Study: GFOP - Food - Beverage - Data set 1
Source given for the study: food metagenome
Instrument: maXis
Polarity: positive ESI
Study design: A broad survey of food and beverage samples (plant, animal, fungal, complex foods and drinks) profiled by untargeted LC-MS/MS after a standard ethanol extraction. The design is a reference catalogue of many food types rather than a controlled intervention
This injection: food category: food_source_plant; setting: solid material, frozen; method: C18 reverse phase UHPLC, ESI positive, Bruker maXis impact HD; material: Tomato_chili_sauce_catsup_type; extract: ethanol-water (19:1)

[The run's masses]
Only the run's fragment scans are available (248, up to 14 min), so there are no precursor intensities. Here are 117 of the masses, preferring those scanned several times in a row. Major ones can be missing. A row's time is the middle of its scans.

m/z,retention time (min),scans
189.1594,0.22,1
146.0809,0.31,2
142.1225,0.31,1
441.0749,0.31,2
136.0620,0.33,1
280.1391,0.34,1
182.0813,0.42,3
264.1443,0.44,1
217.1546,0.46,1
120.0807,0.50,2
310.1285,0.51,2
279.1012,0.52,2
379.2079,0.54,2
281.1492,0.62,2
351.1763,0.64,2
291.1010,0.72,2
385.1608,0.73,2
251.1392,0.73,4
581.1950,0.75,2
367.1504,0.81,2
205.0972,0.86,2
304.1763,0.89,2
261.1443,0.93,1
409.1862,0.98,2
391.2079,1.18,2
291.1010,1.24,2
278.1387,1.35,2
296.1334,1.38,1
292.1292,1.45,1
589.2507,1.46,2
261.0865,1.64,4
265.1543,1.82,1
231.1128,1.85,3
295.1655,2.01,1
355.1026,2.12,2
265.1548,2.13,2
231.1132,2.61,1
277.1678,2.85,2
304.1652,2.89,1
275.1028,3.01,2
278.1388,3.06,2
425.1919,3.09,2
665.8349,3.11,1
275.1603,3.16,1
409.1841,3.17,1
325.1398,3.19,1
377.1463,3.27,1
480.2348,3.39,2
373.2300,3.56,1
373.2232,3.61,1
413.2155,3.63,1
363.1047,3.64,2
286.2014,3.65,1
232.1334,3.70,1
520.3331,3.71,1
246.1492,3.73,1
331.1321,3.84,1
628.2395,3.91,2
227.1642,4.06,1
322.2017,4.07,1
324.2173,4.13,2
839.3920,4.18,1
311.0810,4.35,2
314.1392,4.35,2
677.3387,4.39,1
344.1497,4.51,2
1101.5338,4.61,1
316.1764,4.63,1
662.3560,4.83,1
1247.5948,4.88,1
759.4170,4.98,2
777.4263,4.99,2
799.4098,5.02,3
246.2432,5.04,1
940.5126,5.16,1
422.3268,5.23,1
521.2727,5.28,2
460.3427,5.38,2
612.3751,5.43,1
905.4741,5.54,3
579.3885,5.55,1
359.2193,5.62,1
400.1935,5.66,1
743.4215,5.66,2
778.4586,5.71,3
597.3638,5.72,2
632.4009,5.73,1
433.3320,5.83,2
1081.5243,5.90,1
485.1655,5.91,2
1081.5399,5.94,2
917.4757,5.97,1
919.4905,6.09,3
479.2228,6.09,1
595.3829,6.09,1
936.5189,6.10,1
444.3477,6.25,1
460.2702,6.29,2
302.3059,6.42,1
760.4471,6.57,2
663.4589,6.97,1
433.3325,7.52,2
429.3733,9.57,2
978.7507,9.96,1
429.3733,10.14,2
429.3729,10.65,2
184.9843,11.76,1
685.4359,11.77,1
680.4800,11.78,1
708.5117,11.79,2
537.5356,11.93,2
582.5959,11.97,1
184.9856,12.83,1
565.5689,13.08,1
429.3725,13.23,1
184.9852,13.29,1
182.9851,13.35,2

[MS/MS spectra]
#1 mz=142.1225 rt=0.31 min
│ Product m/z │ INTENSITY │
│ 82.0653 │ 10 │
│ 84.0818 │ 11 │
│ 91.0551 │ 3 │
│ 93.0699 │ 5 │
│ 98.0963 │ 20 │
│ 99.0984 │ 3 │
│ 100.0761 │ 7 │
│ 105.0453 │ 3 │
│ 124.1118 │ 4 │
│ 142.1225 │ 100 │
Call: Neutral losses: H2O to 124.1118, C3H6 to 100.0761. Assigned product ions: 100.0761 C5H10NO+, 98.0963 C6H12N+, 93.0699 C7H9+, 82.0653 C5H8N+. Tentatively Tropine, CN1C2CCC1CC(O)C2 (C8H15NO, [M+H]+). Estimated probability 0.67.
Ranked candidates for C8H15NO [M+H]+: Tropine, CN1C2CCC1CC(O)C2 (67%); not listed (33%)

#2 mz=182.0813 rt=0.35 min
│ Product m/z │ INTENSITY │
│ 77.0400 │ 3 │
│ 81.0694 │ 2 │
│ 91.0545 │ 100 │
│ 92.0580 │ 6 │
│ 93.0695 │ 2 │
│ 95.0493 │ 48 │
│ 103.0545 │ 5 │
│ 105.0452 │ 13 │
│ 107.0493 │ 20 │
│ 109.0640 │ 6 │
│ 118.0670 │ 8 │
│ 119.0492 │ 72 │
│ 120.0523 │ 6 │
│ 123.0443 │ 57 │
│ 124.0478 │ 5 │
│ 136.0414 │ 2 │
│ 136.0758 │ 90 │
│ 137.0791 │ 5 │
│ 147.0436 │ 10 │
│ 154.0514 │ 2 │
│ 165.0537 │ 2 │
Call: [M+H]+, C9H11NO3, NC(Cc1ccc(O)cc1)C(=O)O, Tyrosine [level 2]

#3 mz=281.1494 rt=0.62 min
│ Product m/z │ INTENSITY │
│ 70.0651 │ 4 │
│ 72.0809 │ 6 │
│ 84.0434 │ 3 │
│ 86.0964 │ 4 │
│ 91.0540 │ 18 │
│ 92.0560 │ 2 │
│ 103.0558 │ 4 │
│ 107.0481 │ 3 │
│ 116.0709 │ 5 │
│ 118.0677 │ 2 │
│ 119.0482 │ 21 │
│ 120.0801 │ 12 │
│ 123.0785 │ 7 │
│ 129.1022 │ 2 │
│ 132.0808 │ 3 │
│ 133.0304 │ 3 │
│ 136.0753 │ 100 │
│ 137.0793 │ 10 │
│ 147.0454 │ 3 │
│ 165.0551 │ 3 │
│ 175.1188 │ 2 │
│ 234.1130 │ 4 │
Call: Fragments: 136.0753 C8H10NO+, 119.0482 C8H7O+. [M+H]+ of C14H20N2O4: Tyrosyl-Valine, CC(C)C(NC(=O)C(N)Cc1ccc(O)cc1)C(=O)O, or an isomer much like it. Estimated probability 0.94.

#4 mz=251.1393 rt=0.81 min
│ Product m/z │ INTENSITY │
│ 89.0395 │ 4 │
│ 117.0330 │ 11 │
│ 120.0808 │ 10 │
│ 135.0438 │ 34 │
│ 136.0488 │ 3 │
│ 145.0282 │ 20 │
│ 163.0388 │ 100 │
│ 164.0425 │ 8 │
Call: Fragments: 163.0388 C9H7O3+, 135.0438 C8H7O2+, 120.0808 C8H10N+, 117.0330 C8H5O+. Likely Caffeoyl putrescin, NCCCCNC(=O)C=Cc1ccc(O)c(O)c1 (C13H18N2O3, [M+H]+). Estimated probability 0.88.
Ranked candidates for C13H18N2O3 [M+H]+: Caffeoyl putrescin, NCCCCNC(=O)C=Cc1ccc(O)c(O)c1 (88%); not listed (12%)

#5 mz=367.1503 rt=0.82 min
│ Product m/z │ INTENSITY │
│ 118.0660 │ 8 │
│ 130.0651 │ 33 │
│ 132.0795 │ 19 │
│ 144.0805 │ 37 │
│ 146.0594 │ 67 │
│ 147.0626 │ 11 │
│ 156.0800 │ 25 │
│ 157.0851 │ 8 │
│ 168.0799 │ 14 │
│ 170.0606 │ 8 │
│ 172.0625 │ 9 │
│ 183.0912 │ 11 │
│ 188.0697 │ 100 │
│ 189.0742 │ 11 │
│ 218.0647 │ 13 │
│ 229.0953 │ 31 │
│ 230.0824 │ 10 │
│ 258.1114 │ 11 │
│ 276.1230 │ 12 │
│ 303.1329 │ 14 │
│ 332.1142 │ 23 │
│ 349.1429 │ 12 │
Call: Neutral losses: CH2O2 + H2O to 303.1329. Assigned ions: 188.0697 C11H10NO2+, 146.0594 C9H8NO+, 144.0805 C10H10N+, 130.0651 C9H8N+. Likely 1-beta-D-Glucopyranosyl-L-tryptophan, NC(Cc1cn(C2OC(CO)C(O)C(O)C2O)c2ccccc12)C(=O)O (C17H22N2O7, [M+H]+). Estimated probability 0.71. Likely class: Nucleoside and nucleotide analogues.
Ranked candidates for C17H22N2O7 [M+H]+: 1-beta-D-Glucopyranosyl-L-tryptophan, NC(Cc1cn(C2OC(CO)C(O)C(O)C2O)c2ccccc12)C(=O)O (71%); Tryptophan 2-C-mannoside, NC(Cc1c(C2OC(CO)C(O)C(O)C2O)[nH]c2ccccc12)C(=O)O (9%); not listed (20%)

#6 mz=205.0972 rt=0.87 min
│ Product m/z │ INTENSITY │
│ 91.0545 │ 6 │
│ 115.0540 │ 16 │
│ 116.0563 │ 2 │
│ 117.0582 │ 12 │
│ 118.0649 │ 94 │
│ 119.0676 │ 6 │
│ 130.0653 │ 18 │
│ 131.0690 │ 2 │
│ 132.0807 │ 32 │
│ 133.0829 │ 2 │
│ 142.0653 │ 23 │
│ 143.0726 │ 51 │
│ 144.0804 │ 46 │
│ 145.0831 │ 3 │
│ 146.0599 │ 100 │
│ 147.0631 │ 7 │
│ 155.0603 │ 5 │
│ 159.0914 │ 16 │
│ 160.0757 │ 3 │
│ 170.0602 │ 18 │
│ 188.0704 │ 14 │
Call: Fragment formulas: 170.0602 C11H8NO+, 146.0599 C9H8NO+, 144.0804 C10H10N+, 142.0653 C10H8N+, 132.0807 C9H10N+, 118.0649 C8H8N+. Putatively Tryptophan (C11H12N2O2, [M+H]+): NC(Cc1c[nH]c2ccccc12)C(=O)O

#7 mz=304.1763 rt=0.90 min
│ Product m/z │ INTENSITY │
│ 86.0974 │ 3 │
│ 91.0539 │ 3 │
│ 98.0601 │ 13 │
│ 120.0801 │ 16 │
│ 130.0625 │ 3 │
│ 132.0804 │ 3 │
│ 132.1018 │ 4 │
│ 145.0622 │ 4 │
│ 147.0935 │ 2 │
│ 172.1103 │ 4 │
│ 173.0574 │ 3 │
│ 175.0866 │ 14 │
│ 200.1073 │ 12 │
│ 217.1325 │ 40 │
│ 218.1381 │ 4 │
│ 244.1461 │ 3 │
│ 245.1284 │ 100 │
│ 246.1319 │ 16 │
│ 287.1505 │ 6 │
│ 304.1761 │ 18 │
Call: Peaks explained: 287.1505 C15H19N4O2+, 245.1284 C14H17N2O2+, 200.1073 C13H14NO+, 175.0866 C10H11N2O+, 120.0801 C8H10N+, 98.0601 C5H8NO+. [M+H]+ of C15H21N5O2; probably N=C(N)NCCCC1NC(=O)C(Cc2ccccc2)NC1=O or a near isomer. Estimated probability 0.75. Likely class: Carboxylic acids and derivatives.

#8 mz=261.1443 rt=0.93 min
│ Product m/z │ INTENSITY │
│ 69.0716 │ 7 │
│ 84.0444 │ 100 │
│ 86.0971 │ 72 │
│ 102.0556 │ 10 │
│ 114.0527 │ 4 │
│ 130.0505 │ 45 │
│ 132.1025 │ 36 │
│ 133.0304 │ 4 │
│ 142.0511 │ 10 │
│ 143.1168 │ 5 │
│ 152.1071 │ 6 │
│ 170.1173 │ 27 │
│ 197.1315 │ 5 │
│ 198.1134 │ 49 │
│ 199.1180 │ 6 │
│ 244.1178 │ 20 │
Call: Neutral losses: C5H7NO3 (pyroglutamic acid) to 132.1025. Marker ions: 86.0971 leucine/isoleucine immonium. Neutral formula C11H20N2O5 ([M+H]+); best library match gamma-Glutamylleucine, SMILES CC(C)CC(NC(=O)CCC(N)C(=O)O)C(=O)O. Isomers are not excluded.

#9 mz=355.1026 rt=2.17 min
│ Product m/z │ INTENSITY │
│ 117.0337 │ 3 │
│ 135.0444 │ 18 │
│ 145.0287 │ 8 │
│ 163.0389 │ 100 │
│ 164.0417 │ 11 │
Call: Diagnostic: 163.0389 caffeoyl acylium. Putatively Chlorogenic Acid (C16H18O9, [M+H]+): O=C(C=Cc1ccc(O)c(O)c1)OC1CC(O)(C(=O)O)CC(O)C1O Alternative with the same formula: Cryptochlorogenic acid (O=C(C=Cc1ccc(O)c(O)c1)OC1C(O)CC(O)(C(=O)O)CC1O).

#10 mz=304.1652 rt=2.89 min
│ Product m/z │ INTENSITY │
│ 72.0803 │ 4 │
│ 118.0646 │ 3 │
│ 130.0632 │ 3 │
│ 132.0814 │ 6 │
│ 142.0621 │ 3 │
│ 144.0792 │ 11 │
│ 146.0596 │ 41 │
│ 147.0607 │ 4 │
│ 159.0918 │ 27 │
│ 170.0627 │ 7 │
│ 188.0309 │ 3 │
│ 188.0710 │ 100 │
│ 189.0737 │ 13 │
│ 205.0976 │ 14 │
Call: Fragment formulas: 188.0710 C11H10NO2+, 146.0596 C9H8NO+. Tentatively Val-trp, CC(C)C(N)C(=O)NC(Cc1c[nH]c2ccccc12)C(=O)O or a related isomer (C16H21N3O3, [M+H]+). Estimated probability 0.63.

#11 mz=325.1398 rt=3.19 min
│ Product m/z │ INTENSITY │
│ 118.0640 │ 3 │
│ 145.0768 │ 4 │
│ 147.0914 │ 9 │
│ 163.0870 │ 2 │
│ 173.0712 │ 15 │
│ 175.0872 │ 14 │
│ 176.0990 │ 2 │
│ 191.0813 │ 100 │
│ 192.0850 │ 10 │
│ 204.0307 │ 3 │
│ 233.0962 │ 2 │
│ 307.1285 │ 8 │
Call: Assigned ions: 191.0813 C10H11N2O2+, 175.0872 C10H11N2O+, 173.0712 C10H9N2O+. Likely Quinoxalinedione + 2Methyl +, Cc1cc2[nH]c(=O)c(=O)n(CC(O)C(O)C(O)CO)c2cc1C (C15H20N2O6, [M+H]+). Estimated probability 0.79.
Ranked candidates for C15H20N2O6 [M+H]+: Quinoxalinedione + 2Methyl +, Cc1cc2[nH]c(=O)c(=O)n(CC(O)C(O)C(O)CO)c2cc1C (79%); Cc1cc2[nH]c(=O)c(=O)[nH]c2c(CC(O)C(O)C(O)CO)c1C (5%); not listed (16%)

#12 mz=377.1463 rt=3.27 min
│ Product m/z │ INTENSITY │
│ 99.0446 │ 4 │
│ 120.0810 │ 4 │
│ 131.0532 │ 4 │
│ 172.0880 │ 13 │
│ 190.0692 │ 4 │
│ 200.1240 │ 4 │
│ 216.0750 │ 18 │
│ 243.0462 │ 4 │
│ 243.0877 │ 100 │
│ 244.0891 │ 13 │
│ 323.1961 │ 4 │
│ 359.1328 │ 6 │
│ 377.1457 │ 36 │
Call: Fragments: 243.0877 C12H11N4O2+, 99.0446 C5H7O2+. Best structure, with high confidence: Riboflavin, Cc1cc2nc3c(=O)[nH]c(=O)nc-3n(CC(O)C(O)C(O)CO)c2cc1C (C17H20N4O6, [M+H]+). Estimated probability 0.93.
Ranked candidates for C17H20N4O6 [M+H]+: Riboflavin, Cc1cc2nc3c(=O)[nH]c(=O)nc-3n(CC(O)C(O)C(O)CO)c2cc1C (93%); not listed (7%)

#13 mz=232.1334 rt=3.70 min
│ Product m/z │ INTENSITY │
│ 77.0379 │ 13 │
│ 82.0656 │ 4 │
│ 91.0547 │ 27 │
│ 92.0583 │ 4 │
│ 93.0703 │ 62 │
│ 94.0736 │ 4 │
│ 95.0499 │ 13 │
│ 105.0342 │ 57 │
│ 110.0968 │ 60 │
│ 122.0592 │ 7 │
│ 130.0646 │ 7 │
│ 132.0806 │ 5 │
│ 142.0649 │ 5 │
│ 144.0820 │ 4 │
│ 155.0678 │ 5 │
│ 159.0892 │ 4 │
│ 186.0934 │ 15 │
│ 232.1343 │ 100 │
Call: Assigned ions: 110.0968 C7H12N+, 105.0342 C7H5O+, 93.0703 C7H9+. Tentatively [(1R,5S)-8-azabicyclo[3.2.1]octan-3-yl] benzoate, O=C(OC1CC2CCC(C1)N2)c1ccccc1 (C14H17NO2, [M+H]+). Estimated probability 0.67.
Ranked candidates for C14H17NO2 [M+H]+: [(1R,5S)-8-azabicyclo[3.2.1]octan-3-yl] benzoate, O=C(OC1CC2CCC(C1)N2)c1ccccc1 (67%); not listed (33%)

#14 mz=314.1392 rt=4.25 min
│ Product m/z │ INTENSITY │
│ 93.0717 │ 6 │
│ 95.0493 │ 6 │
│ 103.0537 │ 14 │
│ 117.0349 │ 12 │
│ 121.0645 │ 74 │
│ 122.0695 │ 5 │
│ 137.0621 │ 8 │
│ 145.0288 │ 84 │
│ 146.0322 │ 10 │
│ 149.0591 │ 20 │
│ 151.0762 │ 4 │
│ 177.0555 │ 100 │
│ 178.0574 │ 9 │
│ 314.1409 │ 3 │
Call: Fragment formulas: 177.0555 C10H9O3+, 149.0591 C9H9O2+, 145.0288 C9H5O2+, 121.0645 C8H9O+, 103.0537 C8H7+, 95.0493 C6H7O+. [M+H]+, C18H19NO4, c1cc(O)c(OC)cc1C=CC(O)=NCCc1ccc(O)cc1, feruloyltyramine [level 2]

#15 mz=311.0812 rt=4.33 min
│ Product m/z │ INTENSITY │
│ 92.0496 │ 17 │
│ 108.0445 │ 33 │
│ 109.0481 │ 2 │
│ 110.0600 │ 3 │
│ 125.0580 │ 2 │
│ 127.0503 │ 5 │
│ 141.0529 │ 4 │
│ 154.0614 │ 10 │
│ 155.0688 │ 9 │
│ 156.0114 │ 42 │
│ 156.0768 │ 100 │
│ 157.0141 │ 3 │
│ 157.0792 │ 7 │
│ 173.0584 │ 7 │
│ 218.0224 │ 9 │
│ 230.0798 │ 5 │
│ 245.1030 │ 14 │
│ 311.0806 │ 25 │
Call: Assigned product ions: 245.1030 C12H13N4O2+, 156.0768 C6H10N3O2+, 156.0114 C6H6NO2S+, 154.0614 C6H8N3O2+, 108.0445 C6H6NO+, 92.0496 C6H6N+. Likely Sulfadimethoxine, COc1cc(NS(=O)(=O)c2ccc(N)cc2)nc(OC)n1 (C12H14N4O4S, [M+H]+). Estimated probability 0.79.
Ranked candidates for C12H14N4O4S [M+H]+: Sulfadimethoxine, COc1cc(NS(=O)(=O)c2ccc(N)cc2)nc(OC)n1 (79%); sulphamoprine, COc1cc(OC)nc(NS(=O)(=O)c2ccc(N)cc2)n1 (9%); Sulfadoxine, COc1ncnc(NS(=O)(=O)c2ccc(N)cc2)c1OC (5%); not listed (7%)

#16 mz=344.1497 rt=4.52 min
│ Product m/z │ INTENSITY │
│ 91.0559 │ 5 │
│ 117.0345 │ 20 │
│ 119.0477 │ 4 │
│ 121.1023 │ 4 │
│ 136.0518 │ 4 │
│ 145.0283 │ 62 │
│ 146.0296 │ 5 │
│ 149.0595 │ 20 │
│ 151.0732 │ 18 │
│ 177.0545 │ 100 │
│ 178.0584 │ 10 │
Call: Peaks explained: 177.0545 C10H9O3+, 149.0595 C9H9O2+, 145.0283 C9H5O2+. Neutral formula C19H21NO5 ([M+H]+); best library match n-feruloyl-3-methoxytyramine, SMILES COc1cc(C=CC(O)=NCCc2ccc(O)c(OC)c2)ccc1O.

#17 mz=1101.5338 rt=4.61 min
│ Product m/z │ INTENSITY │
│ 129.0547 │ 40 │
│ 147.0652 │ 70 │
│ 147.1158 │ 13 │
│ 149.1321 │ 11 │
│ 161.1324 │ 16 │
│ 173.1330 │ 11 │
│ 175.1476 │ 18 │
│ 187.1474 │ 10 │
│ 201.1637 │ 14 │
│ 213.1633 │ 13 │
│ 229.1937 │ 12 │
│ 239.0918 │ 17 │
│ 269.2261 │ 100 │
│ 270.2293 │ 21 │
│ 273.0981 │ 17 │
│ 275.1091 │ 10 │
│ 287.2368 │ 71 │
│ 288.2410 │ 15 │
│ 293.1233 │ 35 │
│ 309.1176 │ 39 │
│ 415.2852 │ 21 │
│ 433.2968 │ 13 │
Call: Peaks explained: 309.1176 C12H21O9+, 293.1233 C12H21O8+, 287.2368 C20H31O+, 269.2261 C20H29+, 147.0652 C6H11O4+, 129.0547 C6H9O3+. Tentatively C=CC(C)(CCC=C(CO)CCC=C(C)CCC=C(C)COC1OC(COC2OC(C)C(O)C(O)C2O)C(OC2OC(C)C(O)C(O)C2O)C(O)C1O)OC1OC(CO)C(OC2OC(CO)C(O)C(O)C2O)C(O)C1O or a related isomer (C50H84O26, [M+H]+). Estimated probability 0.52.
Ranked candidates for C50H84O26 [M+H]+: C=CC(C)(CCC=C(CO)CCC=C(C)CCC=C(C)COC1OC(COC2OC(C)C(O)C(O)C2O)C(OC2OC(C)C(O)C(O)C2O)C(O)C1O)OC1OC(CO)C(OC2OC(CO)C(O)C(O)C2O)C(O)C1O (8%); C=CC(C)(CCC=C(C)CCC=C(C)C(O)CC=C(C)COC1OC(COC2OC(C)C(O)C(O)C2O)C(OC2OC(C)C(O)C(O)C2O)C(O)C1O)OC1OC(CO)C(O)C(O)C1OC1OC(CO)C(O)C(O)C1O (6%); Capsianoside III, C=CC(C)(CCC=C(C)CCC=C(C)CCC=C(C)COC1OC(CO)C(O)C(O)C1OC1OC(COC2OC(C)C(O)C(O)C2O)C(O)C(O)C1O)OC1OC(CO)C(O)C(O)C1OC1OC(CO)C(O)C(O)C1O (3%); not listed (83%)

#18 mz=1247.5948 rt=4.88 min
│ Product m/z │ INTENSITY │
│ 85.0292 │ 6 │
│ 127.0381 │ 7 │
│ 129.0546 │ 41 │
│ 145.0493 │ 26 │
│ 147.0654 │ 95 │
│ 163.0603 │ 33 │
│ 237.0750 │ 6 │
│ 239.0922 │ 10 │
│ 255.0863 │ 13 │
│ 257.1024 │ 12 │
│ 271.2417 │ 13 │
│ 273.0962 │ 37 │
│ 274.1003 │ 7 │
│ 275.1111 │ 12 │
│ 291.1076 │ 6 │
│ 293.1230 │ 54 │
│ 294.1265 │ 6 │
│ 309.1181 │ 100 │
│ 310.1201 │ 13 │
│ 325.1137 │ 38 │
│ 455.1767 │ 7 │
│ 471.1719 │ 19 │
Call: Fragment formulas: 309.1181 C12H21O9+, 293.1230 C12H21O8+, 147.0654 C6H11O4+, 129.0546 C6H9O3+. Tentatively C=CC(C)(CCC=C(C)CCC=C(C)CCC=C(C)COC1OC(COC2OC(C)C(O)C(O)C2O)C(OC2OC(C)C(OC3OC(CO)C(O)C(O)C3O)C(O)C2O)C(O)C1O)OC1OC(CO)C(O)C(O)C1OC1OC(CO)C(O)C(O)C1O or a related isomer (C56H94O30, [M+H]+). Estimated probability 0.52.

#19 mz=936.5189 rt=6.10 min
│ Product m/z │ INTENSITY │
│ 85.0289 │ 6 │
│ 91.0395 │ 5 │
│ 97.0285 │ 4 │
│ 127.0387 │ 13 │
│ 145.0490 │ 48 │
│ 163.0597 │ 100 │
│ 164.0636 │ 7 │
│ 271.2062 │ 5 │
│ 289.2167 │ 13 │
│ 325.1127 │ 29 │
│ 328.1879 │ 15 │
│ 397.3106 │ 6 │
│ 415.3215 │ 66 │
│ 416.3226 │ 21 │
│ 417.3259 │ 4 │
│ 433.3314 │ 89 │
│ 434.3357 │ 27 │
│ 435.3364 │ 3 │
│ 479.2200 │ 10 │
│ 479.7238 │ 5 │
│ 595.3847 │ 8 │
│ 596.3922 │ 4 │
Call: Peaks explained: 433.3314 C27H45O4+, 415.3215 C27H43O3+, 163.0597 C6H11O5+, 145.0490 C6H9O4+. Tentatively CC1CCC2(OC1)OC1CC3C4CCC5CC(OC6OC(CO)C(OC7OC(CO)C(O)C(O)C7OC7OC(CO)C(O)C(O)C7O)C(O)C6O)C(O)CC5(C)C4CCC3(C)C1C2C or a related isomer (C45H74O19, [M+NH4]+). Estimated probability 0.52. Likely class: Steroids and steroid derivatives.

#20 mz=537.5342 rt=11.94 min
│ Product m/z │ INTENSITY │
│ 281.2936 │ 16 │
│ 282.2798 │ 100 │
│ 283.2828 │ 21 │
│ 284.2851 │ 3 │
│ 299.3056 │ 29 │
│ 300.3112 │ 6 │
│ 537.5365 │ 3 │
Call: Fragments: 299.3056 C18H39N2O+, 282.2798 C18H36NO+. Tentatively N-[2-(hexadecanoylamino)ethyl]hexadecanamide, CCCCCCCCCCCCCCCC(=O)NCCNC(=O)CCCCCCCCCCCCCCC or a related isomer (C34H68N2O2, [M+H]+). Estimated probability 0.68.

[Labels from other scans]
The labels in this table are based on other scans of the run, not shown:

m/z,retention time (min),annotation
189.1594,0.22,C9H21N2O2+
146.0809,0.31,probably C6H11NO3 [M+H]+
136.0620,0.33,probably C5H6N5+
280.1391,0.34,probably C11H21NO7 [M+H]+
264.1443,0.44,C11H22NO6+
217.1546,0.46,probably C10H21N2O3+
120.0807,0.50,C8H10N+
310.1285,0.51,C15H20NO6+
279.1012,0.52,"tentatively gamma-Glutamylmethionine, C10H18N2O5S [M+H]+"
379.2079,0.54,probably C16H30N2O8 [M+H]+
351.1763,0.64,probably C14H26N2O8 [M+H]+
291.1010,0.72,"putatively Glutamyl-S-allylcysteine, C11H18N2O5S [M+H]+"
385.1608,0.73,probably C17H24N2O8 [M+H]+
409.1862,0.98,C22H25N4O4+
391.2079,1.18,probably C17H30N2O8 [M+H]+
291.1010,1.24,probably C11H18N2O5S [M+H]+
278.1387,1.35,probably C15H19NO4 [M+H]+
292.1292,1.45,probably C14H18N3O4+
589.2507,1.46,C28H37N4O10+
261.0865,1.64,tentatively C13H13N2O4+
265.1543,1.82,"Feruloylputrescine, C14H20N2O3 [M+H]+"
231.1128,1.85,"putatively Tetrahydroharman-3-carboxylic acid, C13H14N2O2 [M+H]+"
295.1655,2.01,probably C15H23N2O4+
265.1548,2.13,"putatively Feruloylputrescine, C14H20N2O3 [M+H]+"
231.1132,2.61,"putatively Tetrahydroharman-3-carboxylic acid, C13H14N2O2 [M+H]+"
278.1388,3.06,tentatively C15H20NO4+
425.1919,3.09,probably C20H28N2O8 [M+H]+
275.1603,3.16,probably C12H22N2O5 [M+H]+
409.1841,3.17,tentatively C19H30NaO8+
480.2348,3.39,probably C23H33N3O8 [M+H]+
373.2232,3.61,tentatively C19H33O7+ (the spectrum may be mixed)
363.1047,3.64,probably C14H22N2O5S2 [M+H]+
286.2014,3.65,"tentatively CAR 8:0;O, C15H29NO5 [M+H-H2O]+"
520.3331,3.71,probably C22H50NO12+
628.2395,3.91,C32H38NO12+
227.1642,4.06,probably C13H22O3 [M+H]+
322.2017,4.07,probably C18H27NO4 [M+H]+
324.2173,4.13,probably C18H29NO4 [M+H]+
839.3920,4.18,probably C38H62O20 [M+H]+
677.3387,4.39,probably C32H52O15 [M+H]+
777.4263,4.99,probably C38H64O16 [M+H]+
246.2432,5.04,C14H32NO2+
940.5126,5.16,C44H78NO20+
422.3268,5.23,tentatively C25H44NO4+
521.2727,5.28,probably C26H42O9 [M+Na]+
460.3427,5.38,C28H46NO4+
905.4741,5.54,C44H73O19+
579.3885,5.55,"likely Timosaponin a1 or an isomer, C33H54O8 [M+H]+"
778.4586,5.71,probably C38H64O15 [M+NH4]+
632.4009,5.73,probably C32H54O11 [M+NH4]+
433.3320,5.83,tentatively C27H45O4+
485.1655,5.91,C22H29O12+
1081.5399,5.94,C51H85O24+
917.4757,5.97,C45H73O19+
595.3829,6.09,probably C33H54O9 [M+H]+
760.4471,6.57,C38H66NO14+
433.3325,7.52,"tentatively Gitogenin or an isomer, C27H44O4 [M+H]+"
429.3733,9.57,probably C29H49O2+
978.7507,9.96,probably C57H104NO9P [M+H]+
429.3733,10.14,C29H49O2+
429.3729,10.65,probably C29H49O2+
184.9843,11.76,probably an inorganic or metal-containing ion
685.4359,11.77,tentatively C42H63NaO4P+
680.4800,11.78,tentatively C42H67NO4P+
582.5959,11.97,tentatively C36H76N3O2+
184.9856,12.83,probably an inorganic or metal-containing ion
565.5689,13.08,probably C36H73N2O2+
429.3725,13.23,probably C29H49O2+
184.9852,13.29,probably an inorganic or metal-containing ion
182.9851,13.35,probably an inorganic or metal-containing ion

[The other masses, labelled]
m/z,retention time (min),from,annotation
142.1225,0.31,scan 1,"tentatively Tropine, C8H15NO [M+H]+"
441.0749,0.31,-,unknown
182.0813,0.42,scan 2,"putatively Tyrosine, C9H11NO3 [M+H]+"
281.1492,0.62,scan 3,"Tyrosyl-Valine or an isomer, C14H20N2O4 [M+H]+"
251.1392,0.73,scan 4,"likely Caffeoyl putrescin, C13H18N2O3 [M+H]+"
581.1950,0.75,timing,probably [2M+H]+ of the molecule that gives 291.1010 (putatively Glutamyl-S-allylcysteine)
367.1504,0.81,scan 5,"likely 1-beta-D-Glucopyranosyl-L-tryptophan, C17H22N2O7 [M+H]+"
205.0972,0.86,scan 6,"putatively Tryptophan, C11H12N2O2 [M+H]+"
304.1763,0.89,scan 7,"likely N=C(N)NCCCC1NC(=O)C(Cc2ccccc2)NC1=O or an isomer, C15H21N5O2 [M+H]+"
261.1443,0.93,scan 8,"putatively gamma-Glutamylleucine or an isomer, C11H20N2O5 [M+H]+"
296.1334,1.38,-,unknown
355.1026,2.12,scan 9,"putatively Chlorogenic Acid or an isomer, C16H18O9 [M+H]+"
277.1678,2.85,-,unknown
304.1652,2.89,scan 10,"tentatively Val-trp or an isomer, C16H21N3O3 [M+H]+"
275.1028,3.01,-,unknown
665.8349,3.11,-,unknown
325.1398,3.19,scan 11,"likely Quinoxalinedione + 2Methyl +, C15H20N2O6 [M+H]+"
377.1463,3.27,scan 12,"Riboflavin, C17H20N4O6 [M+H]+"
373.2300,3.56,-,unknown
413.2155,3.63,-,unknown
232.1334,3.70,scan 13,"tentatively [(1R,5S)-8-azabicyclo[3.2.1]octan-3-yl] benzoate, C14H17NO2 [M+H]+"
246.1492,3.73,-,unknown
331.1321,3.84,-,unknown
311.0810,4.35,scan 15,"likely Sulfadimethoxine, C12H14N4O4S [M+H]+, often an added standard"
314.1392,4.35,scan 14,"putatively feruloyltyramine, C18H19NO4 [M+H]+"
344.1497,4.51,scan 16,"putatively n-feruloyl-3-methoxytyramine, C19H21NO5 [M+H]+"
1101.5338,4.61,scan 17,"tentatively C=CC(C)(CCC=C(CO)CCC=C(C)CCC=C(C)COC1OC(COC2OC(C)C(O)C(O)C2O)C(OC2OC(C)C(O)C(O)C2O)C(O)C1O)OC1OC(CO)C(OC2OC(CO)C(O)C(O)C2O)C(O)C1O or an isomer, C50H84O26 [M+H]+"
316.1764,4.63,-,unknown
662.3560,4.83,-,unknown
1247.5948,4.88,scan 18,"tentatively C=CC(C)(CCC=C(C)CCC=C(C)CCC=C(C)COC1OC(COC2OC(C)C(O)C(O)C2O)C(OC2OC(C)C(OC3OC(CO)C(O)C(O)C3O)C(O)C2O)C(O)C1O)OC1OC(CO)C(O)C(O)C1OC1OC(CO)C(O)C(O)C1O or an isomer, C56H94O30 [M+H]+"
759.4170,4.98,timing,probably [M+H-H2O]+ of the molecule that gives 777.4263 (C38H64O16)
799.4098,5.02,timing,probably [M+Na]+ of the molecule that gives 777.4263 (C38H64O16)
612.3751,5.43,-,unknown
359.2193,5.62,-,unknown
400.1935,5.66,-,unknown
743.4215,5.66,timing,probably [M+H-H2O]+ of the molecule that gives 778.4586 (C38H64O15)
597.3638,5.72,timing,probably [M+H-H2O]+ of the molecule that gives 632.4009 (C32H54O11)
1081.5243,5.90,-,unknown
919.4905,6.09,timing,probably [M+H]+ of the molecule that gives 936.5189 (C45H74O19)
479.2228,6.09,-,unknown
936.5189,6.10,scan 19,"tentatively CC1CCC2(OC1)OC1CC3C4CCC5CC(OC6OC(CO)C(OC7OC(CO)C(O)C(O)C7OC7OC(CO)C(O)C(O)C7O)C(O)C6O)C(O)CC5(C)C4CCC3(C)C1C2C or an isomer, C45H74O19 [M+NH4]+"
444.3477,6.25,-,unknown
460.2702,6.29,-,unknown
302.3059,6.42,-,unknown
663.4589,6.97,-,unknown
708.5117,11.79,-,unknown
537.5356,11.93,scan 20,"tentatively N-[2-(hexadecanoylamino)ethyl]hexadecanamide or an isomer, C34H68N2O2 [M+H]+, usually a lab contaminant"

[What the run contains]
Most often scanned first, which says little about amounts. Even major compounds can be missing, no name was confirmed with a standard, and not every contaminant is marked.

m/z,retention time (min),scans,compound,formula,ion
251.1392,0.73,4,likely Caffeoyl putrescin,C13H18N2O3,[M+H]+
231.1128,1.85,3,putatively Tetrahydroharman-3-carboxylic acid,C13H14N2O2,[M+H]+
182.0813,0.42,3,putatively Tyrosine,C9H11NO3,[M+H]+
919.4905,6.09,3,tentatively CC1CCC2(OC1)OC1CC3C4CCC5CC(OC6OC(CO)C(OC7OC(CO)C(O)C(O)C7OC7OC(CO)C(O)C(O)C7O)C(O)C6O)C(O)CC5(C)C4CCC3(C)C1C2C or an isomer,C45H74O19,probably [M+H]+
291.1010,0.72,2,putatively Glutamyl-S-allylcysteine,C11H18N2O5S,[M+H]+
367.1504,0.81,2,likely 1-beta-D-Glucopyranosyl-L-tryptophan,C17H22N2O7,[M+H]+
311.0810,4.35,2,"likely Sulfadimethoxine, often an added standard",C12H14N4O4S,[M+H]+
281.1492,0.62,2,Tyrosyl-Valine or an isomer,C14H20N2O4,[M+H]+
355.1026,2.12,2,putatively Chlorogenic Acid or an isomer,C16H18O9,[M+H]+
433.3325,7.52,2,tentatively Gitogenin or an isomer,C27H44O4,[M+H]+
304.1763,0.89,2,likely N=C(N)NCCCC1NC(=O)C(Cc2ccccc2)NC1=O or an isomer,C15H21N5O2,[M+H]+
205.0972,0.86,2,putatively Tryptophan,C11H12N2O2,[M+H]+
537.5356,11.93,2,"tentatively N-[2-(hexadecanoylamino)ethyl]hexadecanamide or an isomer, usually a lab contaminant",C34H68N2O2,[M+H]+
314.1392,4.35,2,putatively feruloyltyramine,C18H19NO4,[M+H]+
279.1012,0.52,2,tentatively gamma-Glutamylmethionine,C10H18N2O5S,[M+H]+
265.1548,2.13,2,putatively Feruloylputrescine,C14H20N2O3,[M+H]+
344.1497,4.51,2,putatively n-feruloyl-3-methoxytyramine,C19H21NO5,[M+H]+
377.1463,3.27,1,Riboflavin,C17H20N4O6,[M+H]+
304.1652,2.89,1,tentatively Val-trp or an isomer,C16H21N3O3,[M+H]+
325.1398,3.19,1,likely Quinoxalinedione + 2Methyl +,C15H20N2O6,[M+H]+
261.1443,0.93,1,putatively gamma-Glutamylleucine or an isomer,C11H20N2O5,[M+H]+
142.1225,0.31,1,tentatively Tropine,C8H15NO,[M+H]+
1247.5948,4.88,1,tentatively C=CC(C)(CCC=C(C)CCC=C(C)CCC=C(C)COC1OC(COC2OC(C)C(O)C(O)C2O)C(OC2OC(C)C(OC3OC(CO)C(O)C(O)C3O)C(O)C2O)C(O)C1O)OC1OC(CO)C(O)C(O)C1OC1OC(CO)C(O)C(O)C1O or an isomer,C56H94O30,[M+H]+
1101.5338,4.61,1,tentatively C=CC(C)(CCC=C(CO)CCC=C(C)CCC=C(C)COC1OC(COC2OC(C)C(O)C(O)C2O)C(OC2OC(C)C(O)C(O)C2O)C(O)C1O)OC1OC(CO)C(OC2OC(CO)C(O)C(O)C2O)C(O)C1O or an isomer,C50H84O26,[M+H]+
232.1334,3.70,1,"tentatively [(1R,5S)-8-azabicyclo[3.2.1]octan-3-yl] benzoate",C14H17NO2,[M+H]+
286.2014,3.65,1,tentatively CAR 8:0;O,C15H29NO5,[M+H-H2O]+
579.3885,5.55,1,likely Timosaponin a1 or an isomer,C33H54O8,[M+H]+